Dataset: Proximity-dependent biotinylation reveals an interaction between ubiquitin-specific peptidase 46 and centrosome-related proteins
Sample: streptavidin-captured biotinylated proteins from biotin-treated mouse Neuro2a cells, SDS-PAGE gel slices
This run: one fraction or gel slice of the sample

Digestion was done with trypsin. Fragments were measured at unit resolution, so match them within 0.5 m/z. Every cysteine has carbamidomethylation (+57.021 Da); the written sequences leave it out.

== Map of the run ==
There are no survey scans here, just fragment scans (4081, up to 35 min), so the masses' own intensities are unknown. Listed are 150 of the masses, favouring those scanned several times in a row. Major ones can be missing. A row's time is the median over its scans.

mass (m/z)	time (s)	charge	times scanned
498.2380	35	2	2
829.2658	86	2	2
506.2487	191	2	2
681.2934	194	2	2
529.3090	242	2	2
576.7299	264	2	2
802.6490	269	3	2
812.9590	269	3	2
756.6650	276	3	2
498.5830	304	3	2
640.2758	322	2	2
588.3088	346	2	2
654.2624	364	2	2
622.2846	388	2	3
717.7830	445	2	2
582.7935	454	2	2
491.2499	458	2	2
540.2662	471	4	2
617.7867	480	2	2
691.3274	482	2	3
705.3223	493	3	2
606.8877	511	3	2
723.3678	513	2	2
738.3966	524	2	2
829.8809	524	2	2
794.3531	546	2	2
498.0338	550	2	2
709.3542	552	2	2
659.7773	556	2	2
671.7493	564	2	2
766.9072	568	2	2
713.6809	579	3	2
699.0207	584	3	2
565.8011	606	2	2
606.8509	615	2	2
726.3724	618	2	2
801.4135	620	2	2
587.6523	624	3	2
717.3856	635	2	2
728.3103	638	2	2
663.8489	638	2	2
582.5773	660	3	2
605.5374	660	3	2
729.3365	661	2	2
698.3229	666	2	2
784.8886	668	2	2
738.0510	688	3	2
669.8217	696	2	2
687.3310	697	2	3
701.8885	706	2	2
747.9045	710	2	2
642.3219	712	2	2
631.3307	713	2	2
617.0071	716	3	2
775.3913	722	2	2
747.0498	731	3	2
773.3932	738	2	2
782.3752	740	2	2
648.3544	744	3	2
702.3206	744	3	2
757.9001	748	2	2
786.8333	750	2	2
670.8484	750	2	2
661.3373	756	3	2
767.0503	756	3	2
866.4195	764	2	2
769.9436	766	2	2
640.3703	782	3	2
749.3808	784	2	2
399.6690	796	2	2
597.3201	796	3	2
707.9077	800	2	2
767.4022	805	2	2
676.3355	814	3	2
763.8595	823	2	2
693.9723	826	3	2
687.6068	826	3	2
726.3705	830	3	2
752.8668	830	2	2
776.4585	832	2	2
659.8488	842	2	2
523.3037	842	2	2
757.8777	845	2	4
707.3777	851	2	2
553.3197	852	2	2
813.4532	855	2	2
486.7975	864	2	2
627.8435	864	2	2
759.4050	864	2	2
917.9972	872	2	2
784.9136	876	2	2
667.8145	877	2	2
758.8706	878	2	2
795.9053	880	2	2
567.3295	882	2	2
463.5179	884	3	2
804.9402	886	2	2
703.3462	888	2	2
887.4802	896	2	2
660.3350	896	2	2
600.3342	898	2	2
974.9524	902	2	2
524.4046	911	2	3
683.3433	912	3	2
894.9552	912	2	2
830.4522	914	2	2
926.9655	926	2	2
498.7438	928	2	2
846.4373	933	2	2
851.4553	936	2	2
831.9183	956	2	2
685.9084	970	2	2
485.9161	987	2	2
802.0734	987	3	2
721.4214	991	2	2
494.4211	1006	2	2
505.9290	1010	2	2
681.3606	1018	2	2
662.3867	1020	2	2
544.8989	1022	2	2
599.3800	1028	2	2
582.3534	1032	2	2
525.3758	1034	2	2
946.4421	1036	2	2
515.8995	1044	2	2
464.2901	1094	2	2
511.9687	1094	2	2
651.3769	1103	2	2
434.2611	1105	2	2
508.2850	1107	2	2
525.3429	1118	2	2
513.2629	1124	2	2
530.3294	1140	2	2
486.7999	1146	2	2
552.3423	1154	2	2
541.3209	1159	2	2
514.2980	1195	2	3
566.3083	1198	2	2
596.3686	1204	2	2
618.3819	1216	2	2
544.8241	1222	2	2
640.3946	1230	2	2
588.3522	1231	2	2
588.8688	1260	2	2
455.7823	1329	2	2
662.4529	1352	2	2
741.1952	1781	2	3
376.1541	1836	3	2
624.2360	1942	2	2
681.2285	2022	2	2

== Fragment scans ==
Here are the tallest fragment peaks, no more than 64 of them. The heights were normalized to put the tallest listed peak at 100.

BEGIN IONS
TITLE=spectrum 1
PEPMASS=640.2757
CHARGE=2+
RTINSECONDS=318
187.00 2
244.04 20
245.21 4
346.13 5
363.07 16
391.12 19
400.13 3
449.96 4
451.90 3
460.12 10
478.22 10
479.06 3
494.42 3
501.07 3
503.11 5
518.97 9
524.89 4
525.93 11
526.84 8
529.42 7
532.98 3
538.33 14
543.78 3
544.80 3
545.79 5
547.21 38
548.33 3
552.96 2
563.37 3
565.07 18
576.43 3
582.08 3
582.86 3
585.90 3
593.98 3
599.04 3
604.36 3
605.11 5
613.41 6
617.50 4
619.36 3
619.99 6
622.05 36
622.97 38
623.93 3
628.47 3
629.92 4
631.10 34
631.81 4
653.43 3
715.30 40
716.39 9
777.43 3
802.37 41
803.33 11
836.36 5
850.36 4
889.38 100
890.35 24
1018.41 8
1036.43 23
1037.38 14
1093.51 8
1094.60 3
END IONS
Sequence: DAGFSSPDGSDPK
Estimated probability: 99%
Close rivals: none
Protein: WD repeat-containing protein 48 (Wdr48, Q8BH57)
Fragment ions: 187.00 b2, 244.04 b3, 363.07 a4, 391.12 b4, 460.12 b5-H2O, 478.22 b5, 479.06 b5 isotope, 503.11 y5, 518.97 y10++, 538.33 y11-H2O++, 547.21 y11++ or b6-H2O, 565.07 b6, 631.10 prec-H2O++, 715.30 y7, 716.39 y7 isotope, 777.43 b8, 802.37 y8, 803.33 y8 isotope, 889.38 y9, 890.35 y9 isotope, 1036.43 y10, 1037.38 y10 isotope, 1093.51 y11, 1094.60 y11 isotope

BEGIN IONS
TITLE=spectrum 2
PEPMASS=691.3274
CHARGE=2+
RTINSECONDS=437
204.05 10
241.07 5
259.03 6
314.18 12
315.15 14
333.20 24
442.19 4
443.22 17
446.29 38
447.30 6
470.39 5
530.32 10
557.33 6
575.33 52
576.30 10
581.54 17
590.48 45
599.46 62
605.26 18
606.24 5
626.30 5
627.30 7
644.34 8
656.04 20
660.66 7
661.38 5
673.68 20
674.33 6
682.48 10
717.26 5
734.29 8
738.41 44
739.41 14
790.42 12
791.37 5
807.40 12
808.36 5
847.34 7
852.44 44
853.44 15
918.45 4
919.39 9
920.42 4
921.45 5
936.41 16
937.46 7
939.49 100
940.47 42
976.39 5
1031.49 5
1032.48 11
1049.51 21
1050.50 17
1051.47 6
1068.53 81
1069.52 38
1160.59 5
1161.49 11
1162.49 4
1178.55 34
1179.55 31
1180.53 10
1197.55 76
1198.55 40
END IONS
Sequence: ALEESNYELEGK
Estimated probability: 99%
Close rivals: none
Protein: Keratin, type I cytoskeletal 10 (KRT10, P13645, Homo sapiens) (or a close relative), a common contaminant
Fragment ions: 204.05 y2, 314.18 b3, 315.15 y3-H2O, 333.20 y3, 443.22 b4, 446.29 y4, 447.30 y4 isotope, 470.39 y8++, 530.32 b5, 557.33 y5-H2O, 575.33 y5, 576.30 y5 isotope, 599.46 y10++, 626.30 b6-H2O, 627.30 b6-NH3, 644.34 b6, 656.04 y11++, 682.48 prec-H2O++, 738.41 y6, 739.41 y6 isotope, 790.42 b7-NH3, 791.37 b7-NH3 isotope, 807.40 b7, 808.36 b7 isotope, 852.44 y7, 853.44 y7 isotope, 918.45 b8-H2O, 919.39 b8-NH3, 920.42 b8-NH3 isotope, 921.45 y8-H2O, 936.41 b8, 937.46 b8 isotope, 939.49 y8, 940.47 y8 isotope, 1031.49 b9-H2O, 1032.48 b9-NH3, 1049.51 b9, 1068.53 y9, 1069.52 y9 isotope, 1160.59 b10-H2O, 1161.49 b10-NH3, 1162.49 b10-NH3 isotope, 1178.55 b10, 1179.55 b10 isotope, 1197.55 y10, 1198.55 y10 isotope

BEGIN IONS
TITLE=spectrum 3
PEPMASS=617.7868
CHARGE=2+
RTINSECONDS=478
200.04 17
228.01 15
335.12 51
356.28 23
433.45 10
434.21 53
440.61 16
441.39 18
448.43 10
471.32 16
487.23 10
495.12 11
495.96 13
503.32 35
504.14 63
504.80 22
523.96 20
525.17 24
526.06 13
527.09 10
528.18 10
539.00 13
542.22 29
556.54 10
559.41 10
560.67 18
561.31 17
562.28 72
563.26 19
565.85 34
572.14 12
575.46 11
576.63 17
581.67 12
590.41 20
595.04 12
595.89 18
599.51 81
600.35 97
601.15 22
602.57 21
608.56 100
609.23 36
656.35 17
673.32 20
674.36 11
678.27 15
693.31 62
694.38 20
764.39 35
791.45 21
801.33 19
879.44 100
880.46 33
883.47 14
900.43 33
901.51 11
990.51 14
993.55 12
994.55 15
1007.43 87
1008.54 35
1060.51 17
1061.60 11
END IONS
Sequence: NLQDAMQVCR
Estimated probability: 99%
Close rivals: none
Protein: T-complex protein 1 subunit gamma (Cct3, P80318)
Fragment ions: 228.01 b2, 335.12 y2, 356.28 b3, 434.21 y3, 471.32 b4, 504.14 y8++, 525.17 b5-NH3, 542.22 b5, 562.28 y4, 563.26 y4 isotope, 608.56 prec-H2O++, 656.35 b6-NH3, 673.32 b6, 674.36 b6 isotope, 693.31 y5, 694.38 y5 isotope, 764.39 y6, 801.33 b7, 879.44 y7, 880.46 y7 isotope, 883.47 b8-NH3, 900.43 b8, 901.51 b8 isotope, 1007.43 y8, 1008.54 y8 isotope, 1060.51 b9, 1061.60 b9 isotope

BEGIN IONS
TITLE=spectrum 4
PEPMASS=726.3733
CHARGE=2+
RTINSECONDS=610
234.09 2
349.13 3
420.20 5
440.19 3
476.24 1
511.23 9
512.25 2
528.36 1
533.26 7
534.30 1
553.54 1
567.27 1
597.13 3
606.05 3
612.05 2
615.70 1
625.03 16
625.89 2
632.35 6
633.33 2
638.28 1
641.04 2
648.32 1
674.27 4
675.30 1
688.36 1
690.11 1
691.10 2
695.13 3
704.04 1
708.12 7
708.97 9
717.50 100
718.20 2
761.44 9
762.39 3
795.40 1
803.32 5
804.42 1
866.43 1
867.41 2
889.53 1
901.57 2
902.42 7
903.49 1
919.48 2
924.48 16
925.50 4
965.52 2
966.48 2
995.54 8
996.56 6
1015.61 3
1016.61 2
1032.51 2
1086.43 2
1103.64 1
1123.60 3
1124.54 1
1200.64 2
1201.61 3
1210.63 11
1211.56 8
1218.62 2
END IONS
Sequence: QISQAYEVLADSK
Estimated probability: 99%
Close rivals: none
Protein: DnaJ homolog subfamily A member 1 (Dnaja1, P63037)
Fragment ions: 234.09 y2, 349.13 y3, 420.20 y4, 440.19 b4-NH3, 511.23 b5-NH3, 512.25 b5-NH3 isotope, 533.26 y5, 534.30 y5 isotope, 606.05 y11++, 632.35 y6, 633.33 y6 isotope, 674.27 b6-NH3, 675.30 b6-NH3 isotope, 717.50 prec-H2O++, 761.44 y7, 762.39 y7 isotope, 803.32 b7-NH3, 804.42 b7-NH3 isotope, 901.57 b8-H2O, 902.42 b8-NH3, 903.49 b8-NH3 isotope, 919.48 b8, 924.48 y8, 925.50 y8 isotope, 995.54 y9, 996.56 y9 isotope, 1015.61 b9-NH3, 1016.61 b9-NH3 isotope, 1032.51 b9, 1123.60 y10, 1124.54 y10 isotope, 1200.64 b11-H2O, 1201.61 b11-NH3, 1210.63 y11, 1211.56 y11 isotope, 1218.62 b11

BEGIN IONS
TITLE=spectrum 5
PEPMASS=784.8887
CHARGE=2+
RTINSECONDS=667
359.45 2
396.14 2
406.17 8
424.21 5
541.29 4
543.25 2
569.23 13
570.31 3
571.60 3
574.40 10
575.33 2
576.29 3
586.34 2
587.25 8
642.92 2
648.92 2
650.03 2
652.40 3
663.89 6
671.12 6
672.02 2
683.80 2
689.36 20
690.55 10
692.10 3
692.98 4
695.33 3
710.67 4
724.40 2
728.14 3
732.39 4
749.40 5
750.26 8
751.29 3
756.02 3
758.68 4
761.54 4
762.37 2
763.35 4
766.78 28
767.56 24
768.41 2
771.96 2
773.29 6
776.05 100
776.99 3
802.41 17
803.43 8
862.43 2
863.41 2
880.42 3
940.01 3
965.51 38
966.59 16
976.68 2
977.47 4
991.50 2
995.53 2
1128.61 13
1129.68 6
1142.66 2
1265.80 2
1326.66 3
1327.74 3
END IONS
Sequence: QGGPTYYIDTNALR
Estimated probability: 99%
Close rivals: none
Protein: Actin-like protein 6A (Actl6a, Q9Z2N8)
Fragment ions: 424.21 b5-NH3, 574.40 y5, 575.33 y5 isotope, 576.29 a6, 586.34 b6-H2O, 587.25 b6-NH3, 663.89 y11++, 689.36 y6, 690.55 y6 isotope, 749.40 b7-H2O, 750.26 b7-NH3, 751.29 b7-NH3 isotope, 776.05 prec-H2O++, 802.41 y7, 803.43 y7 isotope, 862.43 b8-H2O, 880.42 b8, 965.51 y8, 966.59 y8 isotope, 977.47 b9-H2O, 995.53 b9, 1128.61 y9, 1129.68 y9 isotope, 1326.66 y11, 1327.74 y11 isotope

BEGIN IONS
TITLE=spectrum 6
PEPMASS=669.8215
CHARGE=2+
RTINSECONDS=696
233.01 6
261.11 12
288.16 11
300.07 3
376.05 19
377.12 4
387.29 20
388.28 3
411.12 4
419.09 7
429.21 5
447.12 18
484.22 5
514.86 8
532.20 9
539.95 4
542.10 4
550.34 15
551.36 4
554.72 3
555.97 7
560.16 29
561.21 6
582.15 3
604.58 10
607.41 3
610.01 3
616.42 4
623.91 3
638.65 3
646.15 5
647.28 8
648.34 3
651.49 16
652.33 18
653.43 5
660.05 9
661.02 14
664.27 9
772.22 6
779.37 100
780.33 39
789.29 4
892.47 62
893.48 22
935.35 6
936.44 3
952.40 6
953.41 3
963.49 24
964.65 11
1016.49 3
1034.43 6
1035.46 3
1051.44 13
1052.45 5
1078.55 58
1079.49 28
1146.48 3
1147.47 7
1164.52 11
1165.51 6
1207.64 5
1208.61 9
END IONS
Sequence: MEDALDNYVIR
Estimated probability: 99%
Close rivals: none
Protein: Propionyl-CoA carboxylase alpha chain, mitochondrial (Pcca, Q91ZA3)
Fragment ions: 233.01 a2, 261.11 b2, 288.16 y2, 376.05 b3, 377.12 b3 isotope, 387.29 y3, 388.28 y3 isotope, 419.09 a4, 429.21 b4-H2O, 447.12 b4, 532.20 a5 or y4-H2O, 550.34 y4, 551.36 y4 isotope, 560.16 b5, 561.21 b5 isotope, 604.58 y10++, 647.28 y5-NH3 or a6, 661.02 prec-H2O++, 664.27 y5, 772.22 b7-NH3, 779.37 y6, 780.33 y6 isotope, 789.29 b7, 892.47 y7, 893.48 y7 isotope, 935.35 b8-NH3, 936.44 b8-NH3 isotope, 952.40 b8, 953.41 b8 isotope, 963.49 y8, 964.65 y8 isotope, 1034.43 b9-NH3, 1035.46 b9-NH3 isotope, 1051.44 b9, 1052.45 b9 isotope, 1078.55 y9, 1079.49 y9 isotope, 1146.48 b10-H2O, 1147.47 b10-NH3, 1164.52 b10, 1165.51 b10 isotope, 1207.64 y10

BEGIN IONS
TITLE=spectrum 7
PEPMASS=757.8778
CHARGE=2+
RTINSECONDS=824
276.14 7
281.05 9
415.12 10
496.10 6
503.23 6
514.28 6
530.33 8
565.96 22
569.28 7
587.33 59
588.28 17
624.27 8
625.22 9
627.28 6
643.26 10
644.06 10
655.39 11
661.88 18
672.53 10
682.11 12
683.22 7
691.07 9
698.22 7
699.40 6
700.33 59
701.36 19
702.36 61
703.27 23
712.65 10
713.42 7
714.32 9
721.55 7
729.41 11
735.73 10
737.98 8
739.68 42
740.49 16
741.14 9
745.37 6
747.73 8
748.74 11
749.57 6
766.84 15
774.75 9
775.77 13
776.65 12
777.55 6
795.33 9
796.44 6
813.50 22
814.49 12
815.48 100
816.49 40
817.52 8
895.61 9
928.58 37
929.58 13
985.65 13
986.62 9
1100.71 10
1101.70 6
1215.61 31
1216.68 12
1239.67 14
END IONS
Sequence: LWDDGIIDPVDTR
Estimated probability: 99%
Close rivals: none
Protein: Methylcrotonoyl-CoA carboxylase beta chain, mitochondrial (Mccc2, Q3ULD5)
Fragment ions: 276.14 y2, 415.12 b3, 530.33 b4, 569.28 b5-H2O, 587.33 y5 or b5, 700.33 b6, 701.36 b6 isotope, 702.36 y6, 703.27 y6 isotope, 748.74 prec-H2O++, 813.50 b7, 814.49 b7 isotope, 815.48 y7, 816.49 y7 isotope, 928.58 y8, 929.58 y8 isotope, 985.65 y9, 986.62 y9 isotope, 1100.71 y10, 1101.70 y10 isotope, 1215.61 y11, 1216.68 y11 isotope, 1239.67 b11

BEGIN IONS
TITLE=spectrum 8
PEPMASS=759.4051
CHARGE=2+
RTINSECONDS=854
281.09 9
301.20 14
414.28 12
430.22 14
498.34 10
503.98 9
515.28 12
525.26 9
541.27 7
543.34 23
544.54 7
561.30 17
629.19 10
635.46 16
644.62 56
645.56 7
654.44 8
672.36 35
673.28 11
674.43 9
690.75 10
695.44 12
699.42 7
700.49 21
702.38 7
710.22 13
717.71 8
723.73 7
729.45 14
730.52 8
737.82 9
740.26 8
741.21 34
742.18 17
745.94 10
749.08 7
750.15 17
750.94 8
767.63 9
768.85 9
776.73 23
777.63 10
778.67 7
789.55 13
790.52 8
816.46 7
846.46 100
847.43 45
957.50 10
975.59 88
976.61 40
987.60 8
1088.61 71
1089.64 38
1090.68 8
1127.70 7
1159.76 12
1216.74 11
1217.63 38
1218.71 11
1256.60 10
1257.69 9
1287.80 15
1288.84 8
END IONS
Sequence: VMAGALEGDLFIGPK
Estimated probability: 50%
Close rivals: VMAGALEGDIFIGPK (confidence 50%)
Protein: Alpha-centractin (Actr1a, P61164) (or a close relative)
Fragment ions for the leading candidate: 301.20 y3, 414.28 y4, 430.22 b5, 515.28 a6, 525.26 b6-H2O, 543.34 b6, 561.30 y5, 635.46 y13-H2O++, 644.62 y13++, 654.44 b7-H2O, 672.36 b7, 673.28 b7 isotope, 674.43 y6, 729.45 b8, 730.52 b8 isotope, 789.55 y7, 790.52 y7 isotope, 816.46 a9, 846.46 y8, 847.43 y8 isotope, 957.50 b10, 975.59 y9, 976.61 y9 isotope, 1088.61 y10, 1089.64 y10 isotope, 1159.76 y11, 1216.74 y12, 1217.63 b12, 1218.71 b12 isotope, 1256.60 b13-H2O, 1257.69 b13-H2O isotope, 1287.80 y13, 1288.84 y13 isotope

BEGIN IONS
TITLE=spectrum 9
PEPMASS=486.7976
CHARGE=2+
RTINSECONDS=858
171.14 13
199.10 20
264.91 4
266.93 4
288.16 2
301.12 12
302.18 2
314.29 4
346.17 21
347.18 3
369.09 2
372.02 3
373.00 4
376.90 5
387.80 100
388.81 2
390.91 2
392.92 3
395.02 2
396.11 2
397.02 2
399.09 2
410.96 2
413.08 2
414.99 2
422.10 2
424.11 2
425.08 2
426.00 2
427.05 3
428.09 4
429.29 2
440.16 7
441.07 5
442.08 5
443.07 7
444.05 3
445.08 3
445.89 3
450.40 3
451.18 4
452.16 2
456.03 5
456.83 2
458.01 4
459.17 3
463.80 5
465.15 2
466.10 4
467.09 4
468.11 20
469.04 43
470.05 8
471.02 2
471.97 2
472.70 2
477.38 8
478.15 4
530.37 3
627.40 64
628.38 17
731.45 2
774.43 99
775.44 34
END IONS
Sequence: VVFPLELR
Estimated probability: 95%
Close rivals: none
Protein: Ubiquitin carboxyl-terminal hydrolase 12 (Usp12, Q9D9M2) (or a close relative)
Fragment ions: 171.14 a2, 199.10 b2, 288.16 y2, 346.17 b3, 387.80 y6++, 530.37 y4, 627.40 y5, 628.38 y5 isotope, 774.43 y6, 775.44 y6 isotope

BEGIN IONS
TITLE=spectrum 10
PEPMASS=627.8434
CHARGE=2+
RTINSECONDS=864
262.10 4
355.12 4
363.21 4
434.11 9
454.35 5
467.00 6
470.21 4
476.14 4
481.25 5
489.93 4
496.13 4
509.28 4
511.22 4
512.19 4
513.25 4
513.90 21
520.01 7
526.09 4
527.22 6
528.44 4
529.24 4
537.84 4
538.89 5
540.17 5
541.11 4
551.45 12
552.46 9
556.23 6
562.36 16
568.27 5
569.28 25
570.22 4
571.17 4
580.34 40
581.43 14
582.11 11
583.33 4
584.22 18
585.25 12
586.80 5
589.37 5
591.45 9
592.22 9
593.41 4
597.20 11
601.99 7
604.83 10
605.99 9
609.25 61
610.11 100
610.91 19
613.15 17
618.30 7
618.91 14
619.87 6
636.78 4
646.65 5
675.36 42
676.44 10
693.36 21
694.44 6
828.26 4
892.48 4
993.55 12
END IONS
Sequence: (pyro)-QLQNIIQATSR
Estimated probability: 99%
Close rivals: none
Protein: Desmoplakin (Dsp, E9Q557)
Fragment ions: 262.10 y2, 363.21 y3, 434.11 y4, 562.36 y5, 580.34 b5, 581.43 b5 isotope, 618.91 prec-H2O++, 675.36 y6, 676.44 y6 isotope, 693.36 b6, 694.44 b6 isotope, 892.48 b8, 993.55 b9

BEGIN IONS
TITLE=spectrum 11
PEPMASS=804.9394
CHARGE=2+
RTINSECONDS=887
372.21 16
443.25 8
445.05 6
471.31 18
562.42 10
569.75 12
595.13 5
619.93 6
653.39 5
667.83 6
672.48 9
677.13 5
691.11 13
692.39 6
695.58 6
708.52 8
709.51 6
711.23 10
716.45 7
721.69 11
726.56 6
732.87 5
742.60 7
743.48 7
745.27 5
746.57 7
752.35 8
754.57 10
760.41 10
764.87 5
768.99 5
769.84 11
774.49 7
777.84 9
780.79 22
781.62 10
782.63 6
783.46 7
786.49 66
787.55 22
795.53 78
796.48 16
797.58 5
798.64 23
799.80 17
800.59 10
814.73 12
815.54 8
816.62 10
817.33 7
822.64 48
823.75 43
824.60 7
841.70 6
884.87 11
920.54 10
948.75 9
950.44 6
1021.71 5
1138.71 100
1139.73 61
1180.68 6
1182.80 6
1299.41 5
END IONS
Sequence: IEEVPELPLVVEDK
Estimated probability: 60%
Close rivals: none
Protein: Large ribosomal subunit protein uL4 (Rpl4, Q9D8E6), if the peptide is right
Fragment ions: 372.21 b3, 443.25 a4, 471.31 b4, 569.75 y10++, 795.53 prec-H2O++, 1138.71 y10, 1139.73 y10 isotope

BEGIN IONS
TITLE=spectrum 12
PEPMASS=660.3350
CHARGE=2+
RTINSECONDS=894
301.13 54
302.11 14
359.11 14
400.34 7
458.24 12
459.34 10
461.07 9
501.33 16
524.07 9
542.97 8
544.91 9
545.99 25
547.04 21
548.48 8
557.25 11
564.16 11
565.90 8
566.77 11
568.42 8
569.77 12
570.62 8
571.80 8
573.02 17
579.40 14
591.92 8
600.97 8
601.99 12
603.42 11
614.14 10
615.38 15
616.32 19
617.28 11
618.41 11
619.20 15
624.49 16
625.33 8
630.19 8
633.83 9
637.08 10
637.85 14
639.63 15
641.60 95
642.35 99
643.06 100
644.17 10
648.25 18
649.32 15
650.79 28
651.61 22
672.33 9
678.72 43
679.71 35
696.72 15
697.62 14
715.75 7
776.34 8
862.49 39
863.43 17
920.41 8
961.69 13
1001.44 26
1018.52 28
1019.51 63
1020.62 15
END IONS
Sequence: DWGVDVFTVPGK
Estimated probability: 99%
Close rivals: none
Protein: Bifunctional ligase/repressor BirA (birA, P06709, Escherichia coli), a common contaminant
Fragment ions: 301.13 y3, 359.11 b3, 400.34 y4, 458.24 b4, 501.33 y5, 573.02 b5, 630.19 y6-H2O, 648.25 y6, 672.33 b6, 862.49 y8, 863.43 y8 isotope, 920.41 b8, 961.69 y9, 1001.44 b9-H2O or y10-NH3, 1018.52 y10, 1019.51 b9, 1020.62 b9 isotope

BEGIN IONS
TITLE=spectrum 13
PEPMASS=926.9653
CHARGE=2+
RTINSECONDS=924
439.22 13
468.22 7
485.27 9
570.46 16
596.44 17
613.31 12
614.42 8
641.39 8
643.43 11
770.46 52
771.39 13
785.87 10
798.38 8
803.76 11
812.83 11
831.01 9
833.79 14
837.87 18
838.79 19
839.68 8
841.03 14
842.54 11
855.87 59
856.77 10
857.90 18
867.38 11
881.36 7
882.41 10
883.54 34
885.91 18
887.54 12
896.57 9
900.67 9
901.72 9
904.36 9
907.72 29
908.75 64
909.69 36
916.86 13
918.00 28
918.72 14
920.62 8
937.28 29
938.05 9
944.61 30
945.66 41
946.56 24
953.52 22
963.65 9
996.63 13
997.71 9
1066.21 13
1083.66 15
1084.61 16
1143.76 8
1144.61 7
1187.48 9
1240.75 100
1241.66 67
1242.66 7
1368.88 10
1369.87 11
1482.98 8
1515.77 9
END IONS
Sequence: AVAENQPFLIEAMTYR
Estimated probability: 99%
Close rivals: none
Protein: 2-oxoisovalerate dehydrogenase subunit alpha, mitochondrial (Bckdha, P50136)
Fragment ions: 439.22 y3, 468.22 b5-NH3, 485.27 b5, 570.46 y4, 596.44 b6-NH3, 613.31 b6, 641.39 y5, 770.46 y6, 771.39 y6 isotope, 883.54 y7, 918.00 prec-H2O++, 953.52 b9-NH3, 996.63 y8, 997.71 y8 isotope, 1083.66 b10, 1143.76 y9, 1240.75 y10, 1241.66 y10 isotope, 1368.88 y11, 1482.98 y12, 1515.77 b14

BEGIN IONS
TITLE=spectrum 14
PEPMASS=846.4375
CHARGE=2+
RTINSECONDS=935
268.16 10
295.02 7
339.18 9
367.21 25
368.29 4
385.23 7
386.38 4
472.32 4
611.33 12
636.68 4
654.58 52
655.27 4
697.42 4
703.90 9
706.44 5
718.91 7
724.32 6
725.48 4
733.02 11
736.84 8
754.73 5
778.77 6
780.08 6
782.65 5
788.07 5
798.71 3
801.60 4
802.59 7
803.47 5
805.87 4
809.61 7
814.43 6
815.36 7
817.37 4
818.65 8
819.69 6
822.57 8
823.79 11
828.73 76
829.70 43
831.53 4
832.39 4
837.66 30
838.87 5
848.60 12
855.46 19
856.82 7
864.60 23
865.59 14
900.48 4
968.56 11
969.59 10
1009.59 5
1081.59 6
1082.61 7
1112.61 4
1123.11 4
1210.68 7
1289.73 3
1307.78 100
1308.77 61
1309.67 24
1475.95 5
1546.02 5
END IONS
Sequence: ALTVPELTQQMFDAK
Estimated probability: 99%
Close rivals: none
Protein: Tubulin beta-4B chain (Tubb4b, P68372) (or a close relative)
Fragment ions: 268.16 b3-H2O, 367.21 b4-H2O, 385.23 b4, 611.33 y5 or b6, 654.58 y11++, 703.90 y12++, 706.44 b7-H2O, 837.66 prec-H2O++, 968.56 y8, 1210.68 y10, 1289.73 y11-H2O, 1307.78 y11, 1308.77 y11 isotope

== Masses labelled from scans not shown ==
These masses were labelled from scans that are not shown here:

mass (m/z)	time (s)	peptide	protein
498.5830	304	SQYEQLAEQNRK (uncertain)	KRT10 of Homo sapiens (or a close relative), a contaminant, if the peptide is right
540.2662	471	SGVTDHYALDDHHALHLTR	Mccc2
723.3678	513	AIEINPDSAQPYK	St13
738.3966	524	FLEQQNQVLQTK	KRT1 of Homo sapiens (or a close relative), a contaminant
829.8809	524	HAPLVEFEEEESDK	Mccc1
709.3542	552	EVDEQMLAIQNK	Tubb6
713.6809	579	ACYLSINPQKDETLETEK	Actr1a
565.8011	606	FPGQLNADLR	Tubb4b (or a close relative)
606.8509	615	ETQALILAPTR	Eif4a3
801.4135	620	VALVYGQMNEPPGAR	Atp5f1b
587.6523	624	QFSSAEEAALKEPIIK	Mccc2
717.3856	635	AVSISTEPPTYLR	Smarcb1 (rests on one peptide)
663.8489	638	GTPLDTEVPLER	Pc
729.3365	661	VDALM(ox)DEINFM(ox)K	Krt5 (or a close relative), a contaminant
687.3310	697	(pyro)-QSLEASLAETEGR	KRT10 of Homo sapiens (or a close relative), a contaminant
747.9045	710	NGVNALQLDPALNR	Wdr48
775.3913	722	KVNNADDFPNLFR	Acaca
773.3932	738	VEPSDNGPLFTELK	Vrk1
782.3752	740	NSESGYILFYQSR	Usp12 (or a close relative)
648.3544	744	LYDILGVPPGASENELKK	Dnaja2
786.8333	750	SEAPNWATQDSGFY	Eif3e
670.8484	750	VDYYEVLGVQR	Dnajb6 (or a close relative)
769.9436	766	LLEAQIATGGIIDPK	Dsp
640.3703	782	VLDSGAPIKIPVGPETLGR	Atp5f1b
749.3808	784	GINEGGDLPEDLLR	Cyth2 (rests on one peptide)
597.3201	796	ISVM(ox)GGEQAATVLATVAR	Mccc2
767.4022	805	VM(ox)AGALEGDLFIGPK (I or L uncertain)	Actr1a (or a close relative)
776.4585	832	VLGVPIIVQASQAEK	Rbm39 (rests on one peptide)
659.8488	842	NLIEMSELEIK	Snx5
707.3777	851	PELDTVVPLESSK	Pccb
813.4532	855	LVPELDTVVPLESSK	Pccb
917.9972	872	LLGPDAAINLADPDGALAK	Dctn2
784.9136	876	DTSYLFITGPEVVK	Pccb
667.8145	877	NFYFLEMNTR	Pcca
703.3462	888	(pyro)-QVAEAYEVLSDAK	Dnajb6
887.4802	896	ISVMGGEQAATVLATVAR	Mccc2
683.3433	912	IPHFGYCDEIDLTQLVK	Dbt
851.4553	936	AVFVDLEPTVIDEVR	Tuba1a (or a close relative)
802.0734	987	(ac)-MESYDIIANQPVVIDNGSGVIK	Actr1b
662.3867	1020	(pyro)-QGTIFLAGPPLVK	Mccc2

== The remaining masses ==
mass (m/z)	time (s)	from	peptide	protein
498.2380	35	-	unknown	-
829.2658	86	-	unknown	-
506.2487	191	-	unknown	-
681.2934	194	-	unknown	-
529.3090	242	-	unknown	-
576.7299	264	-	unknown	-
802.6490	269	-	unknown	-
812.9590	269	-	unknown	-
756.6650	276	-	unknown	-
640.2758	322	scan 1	DAGFSSPDGSDPK	Wdr48
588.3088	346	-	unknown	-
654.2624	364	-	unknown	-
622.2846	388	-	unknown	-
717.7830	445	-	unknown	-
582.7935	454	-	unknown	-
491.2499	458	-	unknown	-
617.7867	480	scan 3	NLQDAMQVCR	Cct3
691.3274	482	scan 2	ALEESNYELEGK	KRT10 of Homo sapiens (or a close relative), a contaminant
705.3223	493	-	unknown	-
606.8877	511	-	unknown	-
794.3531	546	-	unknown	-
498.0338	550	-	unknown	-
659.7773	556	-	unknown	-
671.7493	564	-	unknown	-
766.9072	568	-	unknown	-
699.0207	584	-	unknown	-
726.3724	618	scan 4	QISQAYEVLADSK	Dnaja1
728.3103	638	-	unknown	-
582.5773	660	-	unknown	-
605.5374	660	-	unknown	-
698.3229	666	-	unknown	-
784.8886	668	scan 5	QGGPTYYIDTNALR	Actl6a
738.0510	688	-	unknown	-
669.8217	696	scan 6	MEDALDNYVIR	Pcca
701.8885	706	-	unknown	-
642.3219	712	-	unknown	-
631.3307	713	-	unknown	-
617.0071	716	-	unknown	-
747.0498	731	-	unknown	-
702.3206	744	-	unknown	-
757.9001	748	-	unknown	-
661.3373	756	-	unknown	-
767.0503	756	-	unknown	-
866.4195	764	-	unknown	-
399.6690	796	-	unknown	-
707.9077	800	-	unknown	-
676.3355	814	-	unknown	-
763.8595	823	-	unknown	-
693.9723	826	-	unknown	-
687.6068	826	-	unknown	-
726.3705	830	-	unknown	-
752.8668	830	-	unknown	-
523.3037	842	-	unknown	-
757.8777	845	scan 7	LWDDGIIDPVDTR	Mccc2
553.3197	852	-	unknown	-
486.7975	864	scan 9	VVFPLELR	Usp12 (or a close relative)
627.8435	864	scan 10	(pyro)-QLQNIIQATSR	Dsp
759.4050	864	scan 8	VMAGALEGDLFIGPK (I or L uncertain)	Actr1a (or a close relative)
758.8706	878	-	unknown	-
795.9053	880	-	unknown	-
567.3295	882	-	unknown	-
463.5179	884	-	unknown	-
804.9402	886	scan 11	IEEVPELPLVVEDK (uncertain)	Rpl4, if the peptide is right
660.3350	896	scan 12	DWGVDVFTVPGK	birA of Escherichia coli, a contaminant
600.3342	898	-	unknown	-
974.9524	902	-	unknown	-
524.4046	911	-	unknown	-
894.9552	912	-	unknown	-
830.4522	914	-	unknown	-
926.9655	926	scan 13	AVAENQPFLIEAMTYR	Bckdha
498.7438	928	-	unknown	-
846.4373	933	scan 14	ALTVPELTQQMFDAK	Tubb4b (or a close relative)
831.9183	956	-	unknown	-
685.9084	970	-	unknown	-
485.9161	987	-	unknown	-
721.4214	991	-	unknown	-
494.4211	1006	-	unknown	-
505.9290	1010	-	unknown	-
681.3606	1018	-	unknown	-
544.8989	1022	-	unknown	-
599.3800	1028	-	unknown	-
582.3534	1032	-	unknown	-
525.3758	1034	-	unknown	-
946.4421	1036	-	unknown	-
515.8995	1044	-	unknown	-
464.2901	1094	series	probably a PEG-type polymer or detergent, one of a series with steps of C2H4O	-
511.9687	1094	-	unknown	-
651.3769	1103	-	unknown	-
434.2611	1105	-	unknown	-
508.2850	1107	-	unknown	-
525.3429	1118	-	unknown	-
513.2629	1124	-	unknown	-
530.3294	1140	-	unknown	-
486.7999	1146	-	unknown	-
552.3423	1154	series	probably a PEG-type polymer or detergent, one of a series with steps of C2H4O	-
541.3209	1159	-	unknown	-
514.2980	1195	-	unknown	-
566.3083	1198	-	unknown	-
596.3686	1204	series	probably a PEG-type polymer or detergent, one of a series with steps of C2H4O	-
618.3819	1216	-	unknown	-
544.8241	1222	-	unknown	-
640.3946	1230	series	probably a PEG-type polymer or detergent, one of a series with steps of C2H4O	-
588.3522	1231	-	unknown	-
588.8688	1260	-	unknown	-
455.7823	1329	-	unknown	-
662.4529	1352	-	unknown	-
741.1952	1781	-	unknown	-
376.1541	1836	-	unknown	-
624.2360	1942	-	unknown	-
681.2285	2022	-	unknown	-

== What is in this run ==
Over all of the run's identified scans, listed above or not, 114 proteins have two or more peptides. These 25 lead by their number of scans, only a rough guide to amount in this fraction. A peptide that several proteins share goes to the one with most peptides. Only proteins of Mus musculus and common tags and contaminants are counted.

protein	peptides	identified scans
Lipoamide acyltransferase component of branched-chain alpha-keto acid dehydrogenase complex, mitochondrial (Dbt, P53395)	31	59
Keratin, type II cytoskeletal 1 (KRT1, P04264, Homo sapiens), a common contaminant	38	55
Acetyl-CoA carboxylase 1 (Acaca, Q5SWU9)	45	53
Keratin, type I cytoskeletal 10 (KRT10, P13645, Homo sapiens), a common contaminant	31	49
Keratin, type II cytoskeletal 2 epidermal (KRT2, P35908, Homo sapiens), a common contaminant	34	41
Pyruvate carboxylase, mitochondrial (Pc, Q05920)	32	41
Methylcrotonoyl-CoA carboxylase beta chain, mitochondrial (Mccc2, Q3ULD5)	25	41
Nuclear migration protein nudC (Nudc, O35685)	23	36
Propionyl-CoA carboxylase beta chain, mitochondrial (Pccb, Q99MN9)	23	34
Propionyl-CoA carboxylase alpha chain, mitochondrial (Pcca, Q91ZA3)	25	30
Methylcrotonoyl-CoA carboxylase subunit alpha, mitochondrial (Mccc1, Q99MR8)	22	28
WD repeat-containing protein 48 (Wdr48, Q8BH57)	17	25
Elongation factor 1-alpha 1 (Eef1a1, P10126)	19	24
Tubulin beta-4B chain (Tubb4b, P68372)	15	24
DnaJ homolog subfamily A member 1 (Dnaja1, P63037)	14	24
Actin, cytoplasmic 2 (Actg1, P63260)	13	24
Trypsin (P00761, Sus scrofa), a common contaminant	8	20
Elongation factor 1-gamma (Eef1g, Q9D8N0)	13	17
Keratin, type I cytoskeletal 9 (KRT9, P35527, Homo sapiens), a common contaminant	12	17
RuvB-like 2 (Ruvbl2, Q9WTM5)	14	16
Alpha-centractin (Actr1a, P61164)	8	16
2-oxoisovalerate dehydrogenase subunit alpha, mitochondrial (Bckdha, P50136)	12	15
ATP synthase F(1) complex catalytic subunit beta, mitochondrial (Atp5f1b, P56480)	11	15
Alpha-enolase (Eno1, P17182)	10	14
Dynactin subunit 2 (Dctn2, Q99KJ8)	11	13